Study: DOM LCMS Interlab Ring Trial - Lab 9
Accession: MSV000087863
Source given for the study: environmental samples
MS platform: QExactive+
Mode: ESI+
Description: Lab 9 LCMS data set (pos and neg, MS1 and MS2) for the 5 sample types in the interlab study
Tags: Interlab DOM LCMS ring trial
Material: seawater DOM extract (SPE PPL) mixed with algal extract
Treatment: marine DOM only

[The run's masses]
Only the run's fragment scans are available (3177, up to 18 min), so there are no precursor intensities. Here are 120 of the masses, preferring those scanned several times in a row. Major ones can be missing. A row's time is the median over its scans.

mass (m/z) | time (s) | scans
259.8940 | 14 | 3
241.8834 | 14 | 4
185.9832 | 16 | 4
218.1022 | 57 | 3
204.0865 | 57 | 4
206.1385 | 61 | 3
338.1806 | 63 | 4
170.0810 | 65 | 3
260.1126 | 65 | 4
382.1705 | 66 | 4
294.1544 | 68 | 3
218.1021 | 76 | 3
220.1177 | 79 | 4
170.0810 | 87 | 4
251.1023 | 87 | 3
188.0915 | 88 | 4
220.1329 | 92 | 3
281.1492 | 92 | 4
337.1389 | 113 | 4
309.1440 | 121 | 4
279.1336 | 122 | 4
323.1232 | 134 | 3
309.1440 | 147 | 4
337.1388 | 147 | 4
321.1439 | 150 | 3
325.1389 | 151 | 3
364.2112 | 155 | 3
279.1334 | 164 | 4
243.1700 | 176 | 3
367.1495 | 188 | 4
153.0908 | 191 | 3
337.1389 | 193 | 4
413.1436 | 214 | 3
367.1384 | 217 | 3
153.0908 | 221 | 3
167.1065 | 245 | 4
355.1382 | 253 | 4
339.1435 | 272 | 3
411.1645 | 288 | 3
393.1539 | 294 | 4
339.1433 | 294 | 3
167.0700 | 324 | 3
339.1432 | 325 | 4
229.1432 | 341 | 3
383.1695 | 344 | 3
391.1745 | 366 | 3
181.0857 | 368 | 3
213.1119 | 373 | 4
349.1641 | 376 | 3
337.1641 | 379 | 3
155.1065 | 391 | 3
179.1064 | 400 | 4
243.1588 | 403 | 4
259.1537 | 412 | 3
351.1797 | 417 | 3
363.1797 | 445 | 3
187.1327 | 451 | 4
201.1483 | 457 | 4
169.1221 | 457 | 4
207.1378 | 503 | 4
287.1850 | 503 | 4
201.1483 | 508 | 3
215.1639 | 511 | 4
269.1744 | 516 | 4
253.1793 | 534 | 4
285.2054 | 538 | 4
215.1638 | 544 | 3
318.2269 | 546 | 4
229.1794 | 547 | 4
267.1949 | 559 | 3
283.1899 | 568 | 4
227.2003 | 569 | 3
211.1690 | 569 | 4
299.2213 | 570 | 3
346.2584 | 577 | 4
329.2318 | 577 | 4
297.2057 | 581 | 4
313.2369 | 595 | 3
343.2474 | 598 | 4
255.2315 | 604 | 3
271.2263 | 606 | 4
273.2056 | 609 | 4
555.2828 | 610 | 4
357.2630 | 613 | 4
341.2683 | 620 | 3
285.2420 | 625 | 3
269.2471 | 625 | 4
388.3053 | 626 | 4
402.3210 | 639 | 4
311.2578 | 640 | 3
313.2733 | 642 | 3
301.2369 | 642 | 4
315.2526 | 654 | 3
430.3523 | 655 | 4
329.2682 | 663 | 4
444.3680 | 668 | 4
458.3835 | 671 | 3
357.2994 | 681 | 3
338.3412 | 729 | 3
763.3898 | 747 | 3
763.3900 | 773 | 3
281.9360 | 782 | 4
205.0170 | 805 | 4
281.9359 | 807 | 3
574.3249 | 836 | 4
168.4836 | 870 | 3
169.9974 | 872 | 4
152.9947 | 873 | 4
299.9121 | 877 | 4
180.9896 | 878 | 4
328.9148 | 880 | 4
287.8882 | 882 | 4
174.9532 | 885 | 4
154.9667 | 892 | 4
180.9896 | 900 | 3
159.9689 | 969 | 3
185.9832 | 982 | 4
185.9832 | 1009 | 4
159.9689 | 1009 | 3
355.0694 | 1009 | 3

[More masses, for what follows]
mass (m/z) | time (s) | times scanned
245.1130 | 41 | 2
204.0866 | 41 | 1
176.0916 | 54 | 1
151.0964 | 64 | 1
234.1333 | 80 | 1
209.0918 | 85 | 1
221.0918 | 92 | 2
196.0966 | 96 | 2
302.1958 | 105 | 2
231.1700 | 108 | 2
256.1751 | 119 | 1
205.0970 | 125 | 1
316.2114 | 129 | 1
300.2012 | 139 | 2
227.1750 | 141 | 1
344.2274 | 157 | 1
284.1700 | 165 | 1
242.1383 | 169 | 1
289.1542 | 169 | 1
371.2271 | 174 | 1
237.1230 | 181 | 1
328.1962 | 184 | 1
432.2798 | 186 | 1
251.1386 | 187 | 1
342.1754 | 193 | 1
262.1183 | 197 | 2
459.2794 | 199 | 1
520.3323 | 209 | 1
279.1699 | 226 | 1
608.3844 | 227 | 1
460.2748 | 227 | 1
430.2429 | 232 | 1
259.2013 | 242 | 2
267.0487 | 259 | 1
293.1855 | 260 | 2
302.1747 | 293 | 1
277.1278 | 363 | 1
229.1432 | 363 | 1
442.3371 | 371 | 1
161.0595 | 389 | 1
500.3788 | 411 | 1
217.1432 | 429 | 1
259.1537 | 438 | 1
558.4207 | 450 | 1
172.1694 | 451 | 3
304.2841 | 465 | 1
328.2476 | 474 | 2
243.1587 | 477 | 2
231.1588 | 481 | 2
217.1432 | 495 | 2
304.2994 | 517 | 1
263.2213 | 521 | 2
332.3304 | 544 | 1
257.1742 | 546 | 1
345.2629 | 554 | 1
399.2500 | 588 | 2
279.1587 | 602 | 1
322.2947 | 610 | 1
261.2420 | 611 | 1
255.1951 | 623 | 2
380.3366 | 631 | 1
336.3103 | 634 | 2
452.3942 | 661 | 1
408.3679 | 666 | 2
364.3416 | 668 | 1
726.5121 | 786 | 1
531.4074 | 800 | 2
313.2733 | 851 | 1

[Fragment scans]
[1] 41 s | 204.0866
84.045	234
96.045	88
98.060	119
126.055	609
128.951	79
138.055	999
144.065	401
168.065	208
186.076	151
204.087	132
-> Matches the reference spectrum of N-acetylglucosamine. Formula C8H15NO6, ion [M+H-H2O]+, structure CC(O)=NC1C(O)OC(CO)C(O)C1O. Alternative with the same formula: N-Acetyl-D-Mannosamine (CC(=O)NC(C=O)C(O)C(O)C(O)CO).
Peaks: 84.045 C4H6NO+; 96.045 C5H6NO+; 98.060 C5H8NO+; 126.055 C6H8NO2+ (loss of C2H6O3); 138.055 C7H8NO2+; 144.065 C6H10NO3+ (loss of C2H4O2); 168.065 C8H10NO3+ (loss of 2 H2O); 186.076 C8H12NO4+ (loss of H2O); 204.087 C8H14NO5+ (precursor)

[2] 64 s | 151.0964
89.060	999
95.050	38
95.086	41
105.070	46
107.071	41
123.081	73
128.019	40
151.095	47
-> [M+H]+ of C6H14O4, probably Triethylene glycol, OCCOCCOCCO. Estimated probability 0.79.
Peaks: 89.060 C4H9O2+ (*CCOCCO); 107.071 C4H11O3+ (loss of C2H4O); 151.095 C6H15O4+ (precursor)
Structure candidates for C6H14O4 [M+H]+, most likely first: Triethylene glycol, OCCOCCOCCO: 0.79; not listed: 0.21

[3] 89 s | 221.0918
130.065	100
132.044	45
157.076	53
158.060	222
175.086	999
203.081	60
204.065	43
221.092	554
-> [M+H]+ of C11H12N2O3; best candidate, uncertain: Oxindolylalanine, NC(CC1C(=O)Nc2ccccc21)C(=O)O. Estimated probability 0.64.
Peaks: 130.065 C9H8N+ (loss of C2H5NO3); 132.044 C8H6NO+ (loss of C3H7NO2); 157.076 C10H9N2+ (loss of CH2O2 + H2O); 158.060 C10H8NO+ (loss of CH5NO2); 175.086 C10H11N2O+ (loss of CH2O2); 203.081 C11H11N2O2+ (loss of H2O); 204.065 C11H10NO3+ (loss of NH3); 221.092 C11H13N2O3+ (precursor)
Structure candidates for C11H12N2O3 [M+H]+, most likely first: Oxindolylalanine, NC(CC1C(=O)Nc2ccccc21)C(=O)O: 0.64; O=C(O)C1CC2c3ccccc3NOC2N1: 0.04; 2-(3-amino-2-oxo-3,4-dihydro-1H-quinolin-4-yl)acetic acid, NC1C(=O)Nc2ccccc2C1CC(=O)O: 0.04; O=C(O)C1CC2(O)c3ccccc3NC2N1: 0.03; not listed: 0.25

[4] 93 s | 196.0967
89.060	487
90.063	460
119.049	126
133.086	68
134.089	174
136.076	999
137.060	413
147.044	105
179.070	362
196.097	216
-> [M+H]+ of C10H13NO3; best candidate, uncertain: Tyrosine methyl ester, COC(=O)C(N)Cc1ccc(O)cc1. Estimated probability 0.54.
Peaks: 89.060 C4H9O2+; 119.049 C8H7O+ (loss of C2H7NO2); 136.076 C8H10NO+ (loss of C2H4O2); 137.060 C8H9O2+ (loss of C2H5NO); 147.044 C9H7O2+; 179.070 C10H11O3+ (loss of NH3); 196.097 C10H14NO3+ (precursor)
Structure candidates for C10H13NO3 [M+H]+, most likely first: Tyrosine methyl ester, COC(=O)C(N)Cc1ccc(O)cc1: 0.54; methyl 2-amino-3-(2-hydroxyphenyl)propanoate, COC(=O)C(N)Cc1ccccc1O: 0.03; not listed: 0.43

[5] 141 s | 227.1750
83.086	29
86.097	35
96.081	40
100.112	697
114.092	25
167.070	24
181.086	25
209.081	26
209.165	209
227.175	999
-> [M+H]+ of C12H22N2O2; best candidate, uncertain: 1,8-diazacyclotetradecane-2,7-dione, O=C1CCCCC(=O)NCCCCCCN1. Estimated probability 0.61.
Peaks: 83.086 C6H11+; 86.097 C5H12N+; 96.081 C6H10N+; 100.112 C6H14N+; 209.165 C12H21N2O+ (loss of H2O); 227.175 C12H23N2O2+ (precursor)
Structure candidates for C12H22N2O2 [M+H]+, most likely first: 1,8-diazacyclotetradecane-2,7-dione, O=C1CCCCC(=O)NCCCCCCN1: 0.61; not listed: 0.39

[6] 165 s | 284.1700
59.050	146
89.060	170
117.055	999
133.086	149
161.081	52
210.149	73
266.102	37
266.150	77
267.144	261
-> [M+NH4]+ of C11H22O7; best candidate, uncertain: COC(=O)COCCOCCOCCOCCO. Estimated probability 0.68. Class: Carboxylic acids and derivatives.
Peaks: 59.050 C3H7O+; 89.060 C4H9O2+; 117.055 C5H9O3+; 133.086 C6H13O3+; 267.144 C11H23O7+ (loss of NH3)
Structure candidates for C11H22O7 [M+NH4]+, most likely first: COC(=O)COCCOCCOCCOCCO: 0.68; not listed: 0.32

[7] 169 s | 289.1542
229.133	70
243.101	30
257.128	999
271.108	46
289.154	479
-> [M+H]+ of C16H20N2O3; best candidate, uncertain: COC(=O)c1ccc(C)cc1C1=NC(C)(C(C)C)C(=O)N1.

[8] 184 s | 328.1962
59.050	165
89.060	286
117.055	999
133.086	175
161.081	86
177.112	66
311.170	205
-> [M+NH4]+ of C13H26O8, probably COC(=O)COCCOCCOCCOCCOCCO. Estimated probability 0.72.
Peaks: 59.050 C3H7O+; 89.060 C4H9O2+ (*CCOCCO); 117.055 C5H9O3+; 133.086 C6H13O3+ (*CCOCCOCCO); 161.081 C7H13O4+; 177.112 C8H17O4+ (*CCOCCOCCOCCO)
Structure candidates for C13H26O8 [M+NH4]+, most likely first: COC(=O)COCCOCCOCCOCCOCCO: 0.72; not listed: 0.28

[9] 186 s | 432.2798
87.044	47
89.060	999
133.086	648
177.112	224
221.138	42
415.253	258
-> [M+NH4]+ of C18H38O10, probably Nonaethylene glycol, OCCOCCOCCOCCOCCOCCOCCOCCOCCO. Estimated probability 0.88. Class: Organooxygen compounds.
Peaks: 87.044 C4H7O2+; 89.060 C4H9O2+ (*CCOCCO); 133.086 C6H13O3+ (*CCOCCOCCO); 177.112 C8H17O4+ (*CCOCCOCCOCCO); 221.138 C10H21O5+ (*CCOCCOCCOCCOCCO)
Structure candidates for C18H38O10 [M+NH4]+, most likely first: Nonaethylene glycol, OCCOCCOCCOCCOCCOCCOCCOCCOCCO: 0.88; not listed: 0.12

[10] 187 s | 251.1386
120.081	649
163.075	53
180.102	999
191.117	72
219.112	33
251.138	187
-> Tentatively COC(=O)C(Cc1ccccc1)NC(=O)C(C)N or a related isomer (C13H18N2O3, [M+H]+). Estimated probability 0.64. Class: Carboxylic acids and derivatives.
Peaks: 120.081 C8H10N+; 163.075 C10H11O2+ (loss of C3H8N2O); 180.102 C10H14NO2+ (loss of C3H5NO); 251.138 C13H19N2O3+ (precursor)

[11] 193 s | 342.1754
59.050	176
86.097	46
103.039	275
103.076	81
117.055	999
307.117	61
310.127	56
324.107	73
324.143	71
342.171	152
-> [M+NH4]+ of C13H24O9; best candidate, uncertain: COC(=O)COCCOCCOCCOCCOCC(=O)O. Estimated probability 0.56.
Peaks: 59.050 C3H7O+; 103.039 C4H7O3+; 103.076 C5H11O2+; 117.055 C5H9O3+
Structure candidates for C13H24O9 [M+NH4]+, most likely first: COC(=O)COCCOCCOCCOCCOCC(=O)O: 0.56; not listed: 0.44

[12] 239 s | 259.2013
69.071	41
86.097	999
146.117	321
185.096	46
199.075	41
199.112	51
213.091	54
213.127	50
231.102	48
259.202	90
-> Tentatively Leu-leu-ome, COC(=O)C(CC(C)C)NC(=O)C(N)CC(C)C or a related isomer (C13H26N2O3, [M+H]+). Estimated probability 0.58.
Peaks: 69.071 C5H9+; 86.097 C5H12N+; 146.117 C7H16NO2+; 259.202 C13H27N2O3+ (precursor)

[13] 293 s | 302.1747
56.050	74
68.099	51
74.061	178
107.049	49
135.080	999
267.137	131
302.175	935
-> [M+H]+ of C18H23NO3; best candidate, uncertain: 4-[2-[4-(3-amino-2-hydroxypropoxy)phenyl]propan-2-yl]phenol, CC(C)(c1ccc(O)cc1)c1ccc(OCC(O)CN)cc1. Estimated probability 0.60.
Peaks: 56.050 C3H6N+; 74.061 C3H8NO+; 107.049 C7H7O+; 135.080 C9H11O+; 302.175 C18H24NO3+ (precursor)
Structure candidates, most likely first: 4-[2-[4-(3-amino-2-hydroxypropoxy)phenyl]propan-2-yl]phenol, CC(C)(c1ccc(O)cc1)c1ccc(OCC(O)CN)cc1 as [M+H]+: 0.60; 4-[2-[4-(oxiran-2-ylmethoxy)phenyl]propan-2-yl]phenol, CC(C)(c1ccc(O)cc1)c1ccc(OCC2CO2)cc1 as [M+NH4]+: 0.03; not listed: 0.37

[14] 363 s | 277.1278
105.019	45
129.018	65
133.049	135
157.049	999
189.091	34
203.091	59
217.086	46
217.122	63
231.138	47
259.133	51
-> [M+H]+ of C12H20O7; best candidate, uncertain: Triethyl citrate, CCOC(=O)CC(O)(CC(=O)OCC)C(=O)OCC. Estimated probability 0.59.
Peaks: 105.019 C3H5O4+; 129.018 C5H5O4+; 133.049 C5H9O4+; 157.049 C7H9O4+; 203.091 C9H15O5+ (loss of C3H6O2)
Structure candidates for C12H20O7 [M+H]+, most likely first: Triethyl citrate, CCOC(=O)CC(O)(CC(=O)OCC)C(=O)OCC: 0.59; diethyl 3-hydroxy-3-(2-methoxyacetyl)pentanedioate, CCOC(=O)CC(O)(CC(=O)OCC)C(=O)COC: 0.03; not listed: 0.38

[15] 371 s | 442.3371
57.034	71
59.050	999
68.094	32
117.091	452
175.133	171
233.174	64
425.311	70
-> [M+NH4]+ of C21H44O8, probably PPG (7), CC(O)COC(C)COC(C)COC(C)COC(C)COC(C)COC(C)CO. Estimated probability 0.86. Class: Organooxygen compounds.
Peaks: 57.034 C3H5O+; 59.050 C3H7O+; 117.091 C6H13O2+; 175.133 C9H19O3+; 233.174 C12H25O4+; 425.311 C21H45O8+ (loss of NH3)
Structure candidates for C21H44O8 [M+NH4]+, most likely first: PPG (7), CC(O)COC(C)COC(C)COC(C)COC(C)COC(C)COC(C)CO: 0.86; CC(O)COCC(C)OCC(C)OCC(C)OCC(C)OCC(C)OCC(C)O: 0.03; not listed: 0.11

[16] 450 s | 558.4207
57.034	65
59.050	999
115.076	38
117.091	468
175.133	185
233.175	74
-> Best structure, with high confidence: PPG (9), CC(O)COC(C)COC(C)COC(C)COC(C)COC(C)COC(C)COC(C)COC(C)CO (C27H56O10, [M+NH4]+). Estimated probability 0.97. Class: Organooxygen compounds.
Peaks: 57.034 C3H5O+; 59.050 C3H7O+; 117.091 C6H13O2+; 175.133 C9H19O3+; 233.175 C12H25O4+
Structure candidates for C27H56O10 [M+NH4]+, most likely first: PPG (9), CC(O)COC(C)COC(C)COC(C)COC(C)COC(C)COC(C)COC(C)COC(C)CO: 0.97; not listed: 0.03

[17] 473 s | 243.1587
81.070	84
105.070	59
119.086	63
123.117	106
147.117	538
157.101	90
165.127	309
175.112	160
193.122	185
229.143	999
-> Tentatively the lipid FA 12:2;O2 methyl ester (C13H22O4, [M+H]+). Estimated probability 0.55.
Peaks: 81.070 C6H9+; 105.070 C8H9+; 119.086 C9H11+; 123.117 C9H15+; 147.117 C11H15+; 157.101 C12H13+; 165.127 C11H17O+ (loss of C2H6O3); 175.112 C12H15O+; 193.122 C12H17O2+; 229.143 C12H21O4+ (loss of CH2)

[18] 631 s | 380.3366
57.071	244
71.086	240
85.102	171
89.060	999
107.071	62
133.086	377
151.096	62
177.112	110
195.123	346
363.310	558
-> [M+NH4]+ of C20H42O5; probably 3,6,9,12-Tetraoxatetracosan-1-ol, CCCCCCCCCCCCOCCOCCOCCOCCO or a near isomer. Estimated probability 0.81. Class: Organooxygen compounds.
Peaks: 57.071 C4H9+; 71.086 C5H11+; 85.102 C6H13+; 107.071 C4H11O3+; 151.096 C6H15O4+; 195.123 C8H19O5+

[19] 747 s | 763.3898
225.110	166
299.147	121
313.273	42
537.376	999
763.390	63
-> Tentatively the lipid SQDG 26:1;O2 (C35H64O14S, [M+Na]+). Estimated probability 0.51.
Peaks: 225.110 C10H18NaO4+; 763.390 C35H64NaO14S+ (precursor)

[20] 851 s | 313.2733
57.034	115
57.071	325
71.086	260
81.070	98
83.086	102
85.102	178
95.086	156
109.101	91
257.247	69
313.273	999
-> Likely the lipid MG 16:0 (C19H38O4, [M+H-H2O]+). Estimated probability 0.84.
Peaks: 57.034 C3H5O+; 57.071 C4H9+; 71.086 C5H11+; 81.070 C6H9+; 83.086 C6H11+; 85.102 C6H13+; 95.086 C7H11+; 109.101 C8H13+; 257.247 C16H33O2+ (loss of C3H4O); 313.273 C19H37O3+ (precursor)

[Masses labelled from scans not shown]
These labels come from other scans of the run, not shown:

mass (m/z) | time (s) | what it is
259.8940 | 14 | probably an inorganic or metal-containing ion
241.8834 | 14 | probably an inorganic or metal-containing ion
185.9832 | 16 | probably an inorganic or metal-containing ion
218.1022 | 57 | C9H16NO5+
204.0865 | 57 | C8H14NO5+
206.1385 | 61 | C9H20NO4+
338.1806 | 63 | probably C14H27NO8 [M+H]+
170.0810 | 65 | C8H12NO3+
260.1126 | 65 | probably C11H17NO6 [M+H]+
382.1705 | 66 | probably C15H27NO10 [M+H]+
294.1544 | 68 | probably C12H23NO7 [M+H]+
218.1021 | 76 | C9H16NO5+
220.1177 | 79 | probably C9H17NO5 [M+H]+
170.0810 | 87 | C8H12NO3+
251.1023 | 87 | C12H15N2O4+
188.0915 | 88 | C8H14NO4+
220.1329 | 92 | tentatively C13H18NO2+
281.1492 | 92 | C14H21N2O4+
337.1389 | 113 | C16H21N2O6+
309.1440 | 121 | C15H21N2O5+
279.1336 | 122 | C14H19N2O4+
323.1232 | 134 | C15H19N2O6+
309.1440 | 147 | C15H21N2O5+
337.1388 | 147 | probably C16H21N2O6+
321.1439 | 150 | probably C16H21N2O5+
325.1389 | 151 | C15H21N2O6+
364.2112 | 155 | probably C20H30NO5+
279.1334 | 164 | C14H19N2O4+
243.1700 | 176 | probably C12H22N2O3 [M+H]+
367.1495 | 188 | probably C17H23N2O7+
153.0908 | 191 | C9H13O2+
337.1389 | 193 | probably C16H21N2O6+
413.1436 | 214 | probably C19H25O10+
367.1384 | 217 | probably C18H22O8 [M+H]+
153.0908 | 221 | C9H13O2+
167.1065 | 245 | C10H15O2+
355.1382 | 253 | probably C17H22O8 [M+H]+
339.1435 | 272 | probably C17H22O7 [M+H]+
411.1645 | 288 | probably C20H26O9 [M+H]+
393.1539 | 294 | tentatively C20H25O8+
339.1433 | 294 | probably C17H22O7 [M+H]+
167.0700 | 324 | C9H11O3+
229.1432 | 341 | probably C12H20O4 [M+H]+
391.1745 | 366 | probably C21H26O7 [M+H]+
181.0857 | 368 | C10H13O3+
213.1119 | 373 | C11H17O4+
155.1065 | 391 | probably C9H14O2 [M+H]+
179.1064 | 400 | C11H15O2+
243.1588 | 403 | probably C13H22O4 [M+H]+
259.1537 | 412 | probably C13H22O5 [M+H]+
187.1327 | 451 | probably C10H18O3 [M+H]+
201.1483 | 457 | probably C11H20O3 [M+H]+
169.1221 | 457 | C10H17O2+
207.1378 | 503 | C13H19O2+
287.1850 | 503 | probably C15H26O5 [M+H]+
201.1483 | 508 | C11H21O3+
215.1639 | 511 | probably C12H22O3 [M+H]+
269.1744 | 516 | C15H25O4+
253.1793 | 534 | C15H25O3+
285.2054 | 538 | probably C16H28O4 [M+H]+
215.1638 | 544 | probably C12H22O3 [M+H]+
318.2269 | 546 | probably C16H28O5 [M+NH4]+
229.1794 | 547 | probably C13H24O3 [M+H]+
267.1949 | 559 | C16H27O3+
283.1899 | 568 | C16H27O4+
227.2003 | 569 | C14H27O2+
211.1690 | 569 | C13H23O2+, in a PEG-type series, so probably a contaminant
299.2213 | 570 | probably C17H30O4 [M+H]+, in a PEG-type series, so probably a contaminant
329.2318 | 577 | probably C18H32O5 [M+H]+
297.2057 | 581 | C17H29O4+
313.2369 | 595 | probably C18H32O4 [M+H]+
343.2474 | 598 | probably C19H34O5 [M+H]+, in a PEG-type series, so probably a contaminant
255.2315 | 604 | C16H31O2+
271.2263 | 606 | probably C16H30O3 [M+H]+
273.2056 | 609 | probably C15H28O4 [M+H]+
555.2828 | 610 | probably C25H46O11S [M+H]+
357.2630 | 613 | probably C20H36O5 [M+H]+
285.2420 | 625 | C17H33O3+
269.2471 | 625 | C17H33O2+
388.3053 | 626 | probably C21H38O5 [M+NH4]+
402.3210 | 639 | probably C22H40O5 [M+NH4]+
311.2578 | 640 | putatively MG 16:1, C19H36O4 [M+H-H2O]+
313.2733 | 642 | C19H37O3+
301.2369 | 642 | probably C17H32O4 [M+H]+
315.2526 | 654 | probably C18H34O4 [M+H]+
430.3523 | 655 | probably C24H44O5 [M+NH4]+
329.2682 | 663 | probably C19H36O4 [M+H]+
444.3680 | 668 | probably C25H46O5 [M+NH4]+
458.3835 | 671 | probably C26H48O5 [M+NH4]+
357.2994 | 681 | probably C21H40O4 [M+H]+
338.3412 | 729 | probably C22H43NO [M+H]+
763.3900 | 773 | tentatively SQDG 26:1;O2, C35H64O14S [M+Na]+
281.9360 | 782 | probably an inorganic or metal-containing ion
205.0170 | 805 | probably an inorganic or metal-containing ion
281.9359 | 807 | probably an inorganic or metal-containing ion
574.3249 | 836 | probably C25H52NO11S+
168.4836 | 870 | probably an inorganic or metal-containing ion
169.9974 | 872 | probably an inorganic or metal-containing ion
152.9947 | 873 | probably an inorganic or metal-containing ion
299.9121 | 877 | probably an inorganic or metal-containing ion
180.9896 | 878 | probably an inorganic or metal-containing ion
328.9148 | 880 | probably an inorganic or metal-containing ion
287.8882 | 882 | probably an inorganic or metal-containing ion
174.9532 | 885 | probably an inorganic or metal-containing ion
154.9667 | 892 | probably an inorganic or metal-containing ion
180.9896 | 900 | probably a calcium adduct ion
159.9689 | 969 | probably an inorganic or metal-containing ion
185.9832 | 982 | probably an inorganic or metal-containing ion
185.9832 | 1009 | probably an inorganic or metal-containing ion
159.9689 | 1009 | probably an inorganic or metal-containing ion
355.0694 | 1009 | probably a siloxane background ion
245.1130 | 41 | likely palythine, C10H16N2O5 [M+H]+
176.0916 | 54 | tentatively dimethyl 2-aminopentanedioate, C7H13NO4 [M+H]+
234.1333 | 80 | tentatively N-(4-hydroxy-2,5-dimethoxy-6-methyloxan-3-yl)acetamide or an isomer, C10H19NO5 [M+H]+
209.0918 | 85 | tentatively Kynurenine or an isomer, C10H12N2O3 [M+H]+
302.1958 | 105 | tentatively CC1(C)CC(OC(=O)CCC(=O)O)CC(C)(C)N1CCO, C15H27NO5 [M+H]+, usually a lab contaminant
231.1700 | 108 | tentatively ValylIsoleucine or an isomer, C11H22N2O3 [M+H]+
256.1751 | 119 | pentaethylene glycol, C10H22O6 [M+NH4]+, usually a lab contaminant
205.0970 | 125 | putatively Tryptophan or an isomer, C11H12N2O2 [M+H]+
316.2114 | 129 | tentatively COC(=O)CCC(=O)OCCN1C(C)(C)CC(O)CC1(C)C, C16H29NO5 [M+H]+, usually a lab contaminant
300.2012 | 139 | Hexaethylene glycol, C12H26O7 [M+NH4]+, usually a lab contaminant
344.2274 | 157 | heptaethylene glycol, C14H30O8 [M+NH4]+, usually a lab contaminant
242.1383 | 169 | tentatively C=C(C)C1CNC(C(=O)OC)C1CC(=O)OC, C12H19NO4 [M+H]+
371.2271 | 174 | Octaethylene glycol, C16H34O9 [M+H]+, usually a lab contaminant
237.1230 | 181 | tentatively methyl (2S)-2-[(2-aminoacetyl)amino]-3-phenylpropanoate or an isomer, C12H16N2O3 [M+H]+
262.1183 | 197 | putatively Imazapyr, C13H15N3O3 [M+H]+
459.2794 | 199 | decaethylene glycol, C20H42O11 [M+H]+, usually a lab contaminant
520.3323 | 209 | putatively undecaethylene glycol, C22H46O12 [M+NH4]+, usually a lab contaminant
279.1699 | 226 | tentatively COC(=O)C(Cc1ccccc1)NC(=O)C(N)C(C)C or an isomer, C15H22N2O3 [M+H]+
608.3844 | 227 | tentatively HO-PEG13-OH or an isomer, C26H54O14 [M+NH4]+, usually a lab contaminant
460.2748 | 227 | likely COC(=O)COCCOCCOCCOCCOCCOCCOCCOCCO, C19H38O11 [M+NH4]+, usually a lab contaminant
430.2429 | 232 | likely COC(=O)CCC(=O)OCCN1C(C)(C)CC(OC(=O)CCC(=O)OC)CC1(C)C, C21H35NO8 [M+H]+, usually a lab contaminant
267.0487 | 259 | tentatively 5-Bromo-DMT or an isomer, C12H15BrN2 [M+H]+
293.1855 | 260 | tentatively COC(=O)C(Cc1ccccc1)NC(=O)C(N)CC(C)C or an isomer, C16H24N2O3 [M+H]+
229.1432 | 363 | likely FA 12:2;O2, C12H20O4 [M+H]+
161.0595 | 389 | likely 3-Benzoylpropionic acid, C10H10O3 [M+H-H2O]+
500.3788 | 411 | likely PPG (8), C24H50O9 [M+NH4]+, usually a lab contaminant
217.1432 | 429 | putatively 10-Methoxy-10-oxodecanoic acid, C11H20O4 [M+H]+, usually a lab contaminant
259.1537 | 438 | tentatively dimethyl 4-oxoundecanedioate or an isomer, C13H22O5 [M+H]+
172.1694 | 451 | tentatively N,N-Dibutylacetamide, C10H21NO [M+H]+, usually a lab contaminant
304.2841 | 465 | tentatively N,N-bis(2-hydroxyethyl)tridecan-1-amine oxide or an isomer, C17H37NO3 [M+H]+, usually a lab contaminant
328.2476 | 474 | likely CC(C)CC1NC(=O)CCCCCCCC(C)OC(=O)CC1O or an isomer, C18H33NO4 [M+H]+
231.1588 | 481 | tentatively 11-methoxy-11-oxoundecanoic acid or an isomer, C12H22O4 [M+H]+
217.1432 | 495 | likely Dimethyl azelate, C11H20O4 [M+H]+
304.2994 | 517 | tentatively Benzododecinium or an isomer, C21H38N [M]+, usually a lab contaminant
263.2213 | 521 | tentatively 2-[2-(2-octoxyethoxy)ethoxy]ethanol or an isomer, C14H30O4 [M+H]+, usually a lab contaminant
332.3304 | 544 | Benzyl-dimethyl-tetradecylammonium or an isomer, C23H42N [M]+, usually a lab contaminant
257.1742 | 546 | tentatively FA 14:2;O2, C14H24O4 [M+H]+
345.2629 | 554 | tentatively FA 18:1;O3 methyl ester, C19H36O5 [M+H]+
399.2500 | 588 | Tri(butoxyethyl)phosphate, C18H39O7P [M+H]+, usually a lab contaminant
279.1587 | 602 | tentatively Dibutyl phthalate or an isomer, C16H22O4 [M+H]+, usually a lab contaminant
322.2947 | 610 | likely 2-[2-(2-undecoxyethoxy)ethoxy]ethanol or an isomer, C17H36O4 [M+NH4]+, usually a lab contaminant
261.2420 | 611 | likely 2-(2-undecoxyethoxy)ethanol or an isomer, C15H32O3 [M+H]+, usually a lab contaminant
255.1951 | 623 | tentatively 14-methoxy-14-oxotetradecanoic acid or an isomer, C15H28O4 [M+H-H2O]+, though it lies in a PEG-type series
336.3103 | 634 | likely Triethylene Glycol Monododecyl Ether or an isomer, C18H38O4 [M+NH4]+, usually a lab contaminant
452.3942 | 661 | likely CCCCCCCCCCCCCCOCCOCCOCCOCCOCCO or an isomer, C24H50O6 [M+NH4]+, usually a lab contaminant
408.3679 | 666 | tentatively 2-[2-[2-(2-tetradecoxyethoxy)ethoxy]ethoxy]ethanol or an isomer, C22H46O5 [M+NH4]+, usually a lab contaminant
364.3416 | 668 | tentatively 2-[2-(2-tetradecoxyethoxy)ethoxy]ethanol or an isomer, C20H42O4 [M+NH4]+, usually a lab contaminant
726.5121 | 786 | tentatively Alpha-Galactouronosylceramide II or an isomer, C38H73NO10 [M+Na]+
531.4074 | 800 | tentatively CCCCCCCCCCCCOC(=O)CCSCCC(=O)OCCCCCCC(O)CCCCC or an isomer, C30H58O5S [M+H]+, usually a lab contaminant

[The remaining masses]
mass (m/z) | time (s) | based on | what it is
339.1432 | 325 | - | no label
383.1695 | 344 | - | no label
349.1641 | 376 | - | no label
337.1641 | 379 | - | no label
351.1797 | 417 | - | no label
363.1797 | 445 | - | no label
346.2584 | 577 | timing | probably [M+NH4]+ of the molecule that gives 329.2318 (C18H32O5)
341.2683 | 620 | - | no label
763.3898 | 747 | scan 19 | tentatively SQDG 26:1;O2, C35H64O14S [M+Na]+
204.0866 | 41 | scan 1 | putatively N-acetylglucosamine or an isomer, C8H15NO6 [M+H-H2O]+
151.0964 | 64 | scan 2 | likely Triethylene glycol, C6H14O4 [M+H]+, usually a lab contaminant
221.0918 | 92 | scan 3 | tentatively Oxindolylalanine, C11H12N2O3 [M+H]+
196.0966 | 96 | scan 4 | tentatively Tyrosine methyl ester, C10H13NO3 [M+H]+
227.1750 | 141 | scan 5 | tentatively 1,8-diazacyclotetradecane-2,7-dione, C12H22N2O2 [M+H]+, usually a lab contaminant
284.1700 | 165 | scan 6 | tentatively COC(=O)COCCOCCOCCOCCO, C11H22O7 [M+NH4]+, usually a lab contaminant
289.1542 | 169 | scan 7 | tentatively COC(=O)c1ccc(C)cc1C1=NC(C)(C(C)C)C(=O)N1, C16H20N2O3 [M+H]+
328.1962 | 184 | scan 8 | likely COC(=O)COCCOCCOCCOCCOCCO, C13H26O8 [M+NH4]+, usually a lab contaminant
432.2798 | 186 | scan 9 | likely Nonaethylene glycol, C18H38O10 [M+NH4]+, usually a lab contaminant
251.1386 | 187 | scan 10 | tentatively COC(=O)C(Cc1ccccc1)NC(=O)C(C)N or an isomer, C13H18N2O3 [M+H]+
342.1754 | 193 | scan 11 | tentatively COC(=O)COCCOCCOCCOCCOCC(=O)O, C13H24O9 [M+NH4]+, usually a lab contaminant
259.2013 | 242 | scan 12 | tentatively Leu-leu-ome or an isomer, C13H26N2O3 [M+H]+
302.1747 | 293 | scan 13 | tentatively 4-[2-[4-(3-amino-2-hydroxypropoxy)phenyl]propan-2-yl]phenol, C18H23NO3 [M+H]+, usually a lab contaminant
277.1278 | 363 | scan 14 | tentatively Triethyl citrate, C12H20O7 [M+H]+, usually a lab contaminant
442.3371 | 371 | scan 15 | likely PPG (7), C21H44O8 [M+NH4]+, usually a lab contaminant
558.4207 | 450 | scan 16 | PPG (9), C27H56O10 [M+NH4]+, usually a lab contaminant
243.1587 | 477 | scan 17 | tentatively FA 12:2;O2 methyl ester, C13H22O4 [M+H]+
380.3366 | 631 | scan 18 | likely 3,6,9,12-Tetraoxatetracosan-1-ol or an isomer, C20H42O5 [M+NH4]+, usually a lab contaminant
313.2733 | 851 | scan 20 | likely MG 16:0, C19H38O4 [M+H-H2O]+

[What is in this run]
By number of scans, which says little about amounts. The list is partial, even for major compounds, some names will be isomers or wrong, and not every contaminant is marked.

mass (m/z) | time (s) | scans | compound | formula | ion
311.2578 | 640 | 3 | putatively MG 16:1 | C19H36O4 | [M+H-H2O]+
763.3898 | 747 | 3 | tentatively SQDG 26:1;O2 | C35H64O14S | [M+Na]+
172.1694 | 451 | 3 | tentatively N,N-Dibutylacetamide, usually a lab contaminant | C10H21NO | [M+H]+
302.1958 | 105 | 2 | tentatively CC1(C)CC(OC(=O)CCC(=O)O)CC(C)(C)N1CCO, usually a lab contaminant | C15H27NO5 | [M+H]+
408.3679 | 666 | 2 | tentatively 2-[2-[2-(2-tetradecoxyethoxy)ethoxy]ethoxy]ethanol or an isomer, usually a lab contaminant | C22H46O5 | [M+NH4]+
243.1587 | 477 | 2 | tentatively FA 12:2;O2 methyl ester | C13H22O4 | [M+H]+
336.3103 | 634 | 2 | likely Triethylene Glycol Monododecyl Ether or an isomer, usually a lab contaminant | C18H38O4 | [M+NH4]+
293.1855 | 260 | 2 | tentatively COC(=O)C(Cc1ccccc1)NC(=O)C(N)CC(C)C or an isomer | C16H24N2O3 | [M+H]+
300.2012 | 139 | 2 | Hexaethylene glycol, usually a lab contaminant | C12H26O7 | [M+NH4]+
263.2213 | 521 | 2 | tentatively 2-[2-(2-octoxyethoxy)ethoxy]ethanol or an isomer, usually a lab contaminant | C14H30O4 | [M+H]+
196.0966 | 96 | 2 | tentatively Tyrosine methyl ester | C10H13NO3 | [M+H]+
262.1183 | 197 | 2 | putatively Imazapyr | C13H15N3O3 | [M+H]+
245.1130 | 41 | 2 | likely palythine | C10H16N2O5 | [M+H]+
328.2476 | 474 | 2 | likely CC(C)CC1NC(=O)CCCCCCCC(C)OC(=O)CC1O or an isomer | C18H33NO4 | [M+H]+
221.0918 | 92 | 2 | tentatively Oxindolylalanine | C11H12N2O3 | [M+H]+
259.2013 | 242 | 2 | tentatively Leu-leu-ome or an isomer | C13H26N2O3 | [M+H]+
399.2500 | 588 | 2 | Tri(butoxyethyl)phosphate, usually a lab contaminant | C18H39O7P | [M+H]+
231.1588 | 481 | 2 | tentatively 11-methoxy-11-oxoundecanoic acid or an isomer | C12H22O4 | [M+H]+
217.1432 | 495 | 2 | likely Dimethyl azelate | C11H20O4 | [M+H]+
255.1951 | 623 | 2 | tentatively 14-methoxy-14-oxotetradecanoic acid or an isomer | C15H28O4 | [M+H-H2O]+
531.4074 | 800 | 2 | tentatively CCCCCCCCCCCCOC(=O)CCSCCC(=O)OCCCCCCC(O)CCCCC or an isomer, usually a lab contaminant | C30H58O5S | [M+H]+
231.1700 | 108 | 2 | tentatively ValylIsoleucine or an isomer | C11H22N2O3 | [M+H]+
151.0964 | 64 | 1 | likely Triethylene glycol, usually a lab contaminant | C6H14O4 | [M+H]+
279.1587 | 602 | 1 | tentatively Dibutyl phthalate or an isomer, usually a lab contaminant | C16H22O4 | [M+H]+
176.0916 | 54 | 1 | tentatively dimethyl 2-aminopentanedioate | C7H13NO4 | [M+H]+
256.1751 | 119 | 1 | pentaethylene glycol, usually a lab contaminant | C10H22O6 | [M+NH4]+
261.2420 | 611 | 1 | likely 2-(2-undecoxyethoxy)ethanol or an isomer, usually a lab contaminant | C15H32O3 | [M+H]+
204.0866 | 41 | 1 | putatively N-acetylglucosamine or an isomer | C8H15NO6 | [M+H-H2O]+
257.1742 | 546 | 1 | tentatively FA 14:2;O2 | C14H24O4 | [M+H]+
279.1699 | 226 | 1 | tentatively COC(=O)C(Cc1ccccc1)NC(=O)C(N)C(C)C or an isomer | C15H22N2O3 | [M+H]+
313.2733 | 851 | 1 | likely MG 16:0 | C19H38O4 | [M+H-H2O]+
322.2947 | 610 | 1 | likely 2-[2-(2-undecoxyethoxy)ethoxy]ethanol or an isomer, usually a lab contaminant | C17H36O4 | [M+NH4]+
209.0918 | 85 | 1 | tentatively Kynurenine or an isomer | C10H12N2O3 | [M+H]+
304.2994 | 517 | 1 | tentatively Benzododecinium or an isomer, usually a lab contaminant | C21H38N | [M]+
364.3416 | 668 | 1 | tentatively 2-[2-(2-tetradecoxyethoxy)ethoxy]ethanol or an isomer, usually a lab contaminant | C20H42O4 | [M+NH4]+
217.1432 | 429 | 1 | putatively 10-Methoxy-10-oxodecanoic acid, usually a lab contaminant | C11H20O4 | [M+H]+
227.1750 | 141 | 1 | tentatively 1,8-diazacyclotetradecane-2,7-dione, usually a lab contaminant | C12H22N2O2 | [M+H]+
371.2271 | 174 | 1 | Octaethylene glycol, usually a lab contaminant | C16H34O9 | [M+H]+
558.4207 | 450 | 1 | PPG (9), usually a lab contaminant | C27H56O10 | [M+NH4]+
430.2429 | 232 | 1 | likely COC(=O)CCC(=O)OCCN1C(C)(C)CC(OC(=O)CCC(=O)OC)CC1(C)C, usually a lab contaminant | C21H35NO8 | [M+H]+
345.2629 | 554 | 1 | tentatively FA 18:1;O3 methyl ester | C19H36O5 | [M+H]+
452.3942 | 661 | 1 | likely CCCCCCCCCCCCCCOCCOCCOCCOCCOCCO or an isomer, usually a lab contaminant | C24H50O6 | [M+NH4]+
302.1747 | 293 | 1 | tentatively 4-[2-[4-(3-amino-2-hydroxypropoxy)phenyl]propan-2-yl]phenol, usually a lab contaminant | C18H23NO3 | [M+H]+
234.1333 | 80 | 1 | tentatively N-(4-hydroxy-2,5-dimethoxy-6-methyloxan-3-yl)acetamide or an isomer | C10H19NO5 | [M+H]+
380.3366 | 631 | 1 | likely 3,6,9,12-Tetraoxatetracosan-1-ol or an isomer, usually a lab contaminant | C20H42O5 | [M+NH4]+
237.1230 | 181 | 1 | tentatively methyl (2S)-2-[(2-aminoacetyl)amino]-3-phenylpropanoate or an isomer | C12H16N2O3 | [M+H]+
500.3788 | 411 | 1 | likely PPG (8), usually a lab contaminant | C24H50O9 | [M+NH4]+
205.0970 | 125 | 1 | putatively Tryptophan or an isomer | C11H12N2O2 | [M+H]+
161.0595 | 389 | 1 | likely 3-Benzoylpropionic acid | C10H10O3 | [M+H-H2O]+
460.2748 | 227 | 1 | likely COC(=O)COCCOCCOCCOCCOCCOCCOCCOCCO, usually a lab contaminant | C19H38O11 | [M+NH4]+
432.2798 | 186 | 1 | likely Nonaethylene glycol, usually a lab contaminant | C18H38O10 | [M+NH4]+
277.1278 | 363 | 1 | tentatively Triethyl citrate, usually a lab contaminant | C12H20O7 | [M+H]+
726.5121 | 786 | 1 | tentatively Alpha-Galactouronosylceramide II or an isomer | C38H73NO10 | [M+Na]+
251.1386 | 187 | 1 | tentatively COC(=O)C(Cc1ccccc1)NC(=O)C(C)N or an isomer | C13H18N2O3 | [M+H]+
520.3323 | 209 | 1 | putatively undecaethylene glycol, usually a lab contaminant | C22H46O12 | [M+NH4]+
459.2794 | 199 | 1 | decaethylene glycol, usually a lab contaminant | C20H42O11 | [M+H]+
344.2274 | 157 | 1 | heptaethylene glycol, usually a lab contaminant | C14H30O8 | [M+NH4]+
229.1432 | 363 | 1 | likely FA 12:2;O2 | C12H20O4 | [M+H]+
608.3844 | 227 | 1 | tentatively HO-PEG13-OH or an isomer, usually a lab contaminant | C26H54O14 | [M+NH4]+
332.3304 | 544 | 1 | Benzyl-dimethyl-tetradecylammonium or an isomer, usually a lab contaminant | C23H42N | [M]+
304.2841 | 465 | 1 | tentatively N,N-bis(2-hydroxyethyl)tridecan-1-amine oxide or an isomer, usually a lab contaminant | C17H37NO3 | [M+H]+
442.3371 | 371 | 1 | likely PPG (7), usually a lab contaminant | C21H44O8 | [M+NH4]+
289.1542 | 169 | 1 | tentatively COC(=O)c1ccc(C)cc1C1=NC(C)(C(C)C)C(=O)N1 | C16H20N2O3 | [M+H]+
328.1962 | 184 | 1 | likely COC(=O)COCCOCCOCCOCCOCCO, usually a lab contaminant | C13H26O8 | [M+NH4]+
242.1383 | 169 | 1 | tentatively C=C(C)C1CNC(C(=O)OC)C1CC(=O)OC | C12H19NO4 | [M+H]+
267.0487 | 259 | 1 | tentatively 5-Bromo-DMT or an isomer | C12H15BrN2 | [M+H]+
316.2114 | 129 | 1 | tentatively COC(=O)CCC(=O)OCCN1C(C)(C)CC(O)CC1(C)C, usually a lab contaminant | C16H29NO5 | [M+H]+
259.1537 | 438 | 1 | tentatively dimethyl 4-oxoundecanedioate or an isomer | C13H22O5 | [M+H]+
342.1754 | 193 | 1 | tentatively COC(=O)COCCOCCOCCOCCOCC(=O)O, usually a lab contaminant | C13H24O9 | [M+NH4]+
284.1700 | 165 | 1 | tentatively COC(=O)COCCOCCOCCOCCO, usually a lab contaminant | C11H22O7 | [M+NH4]+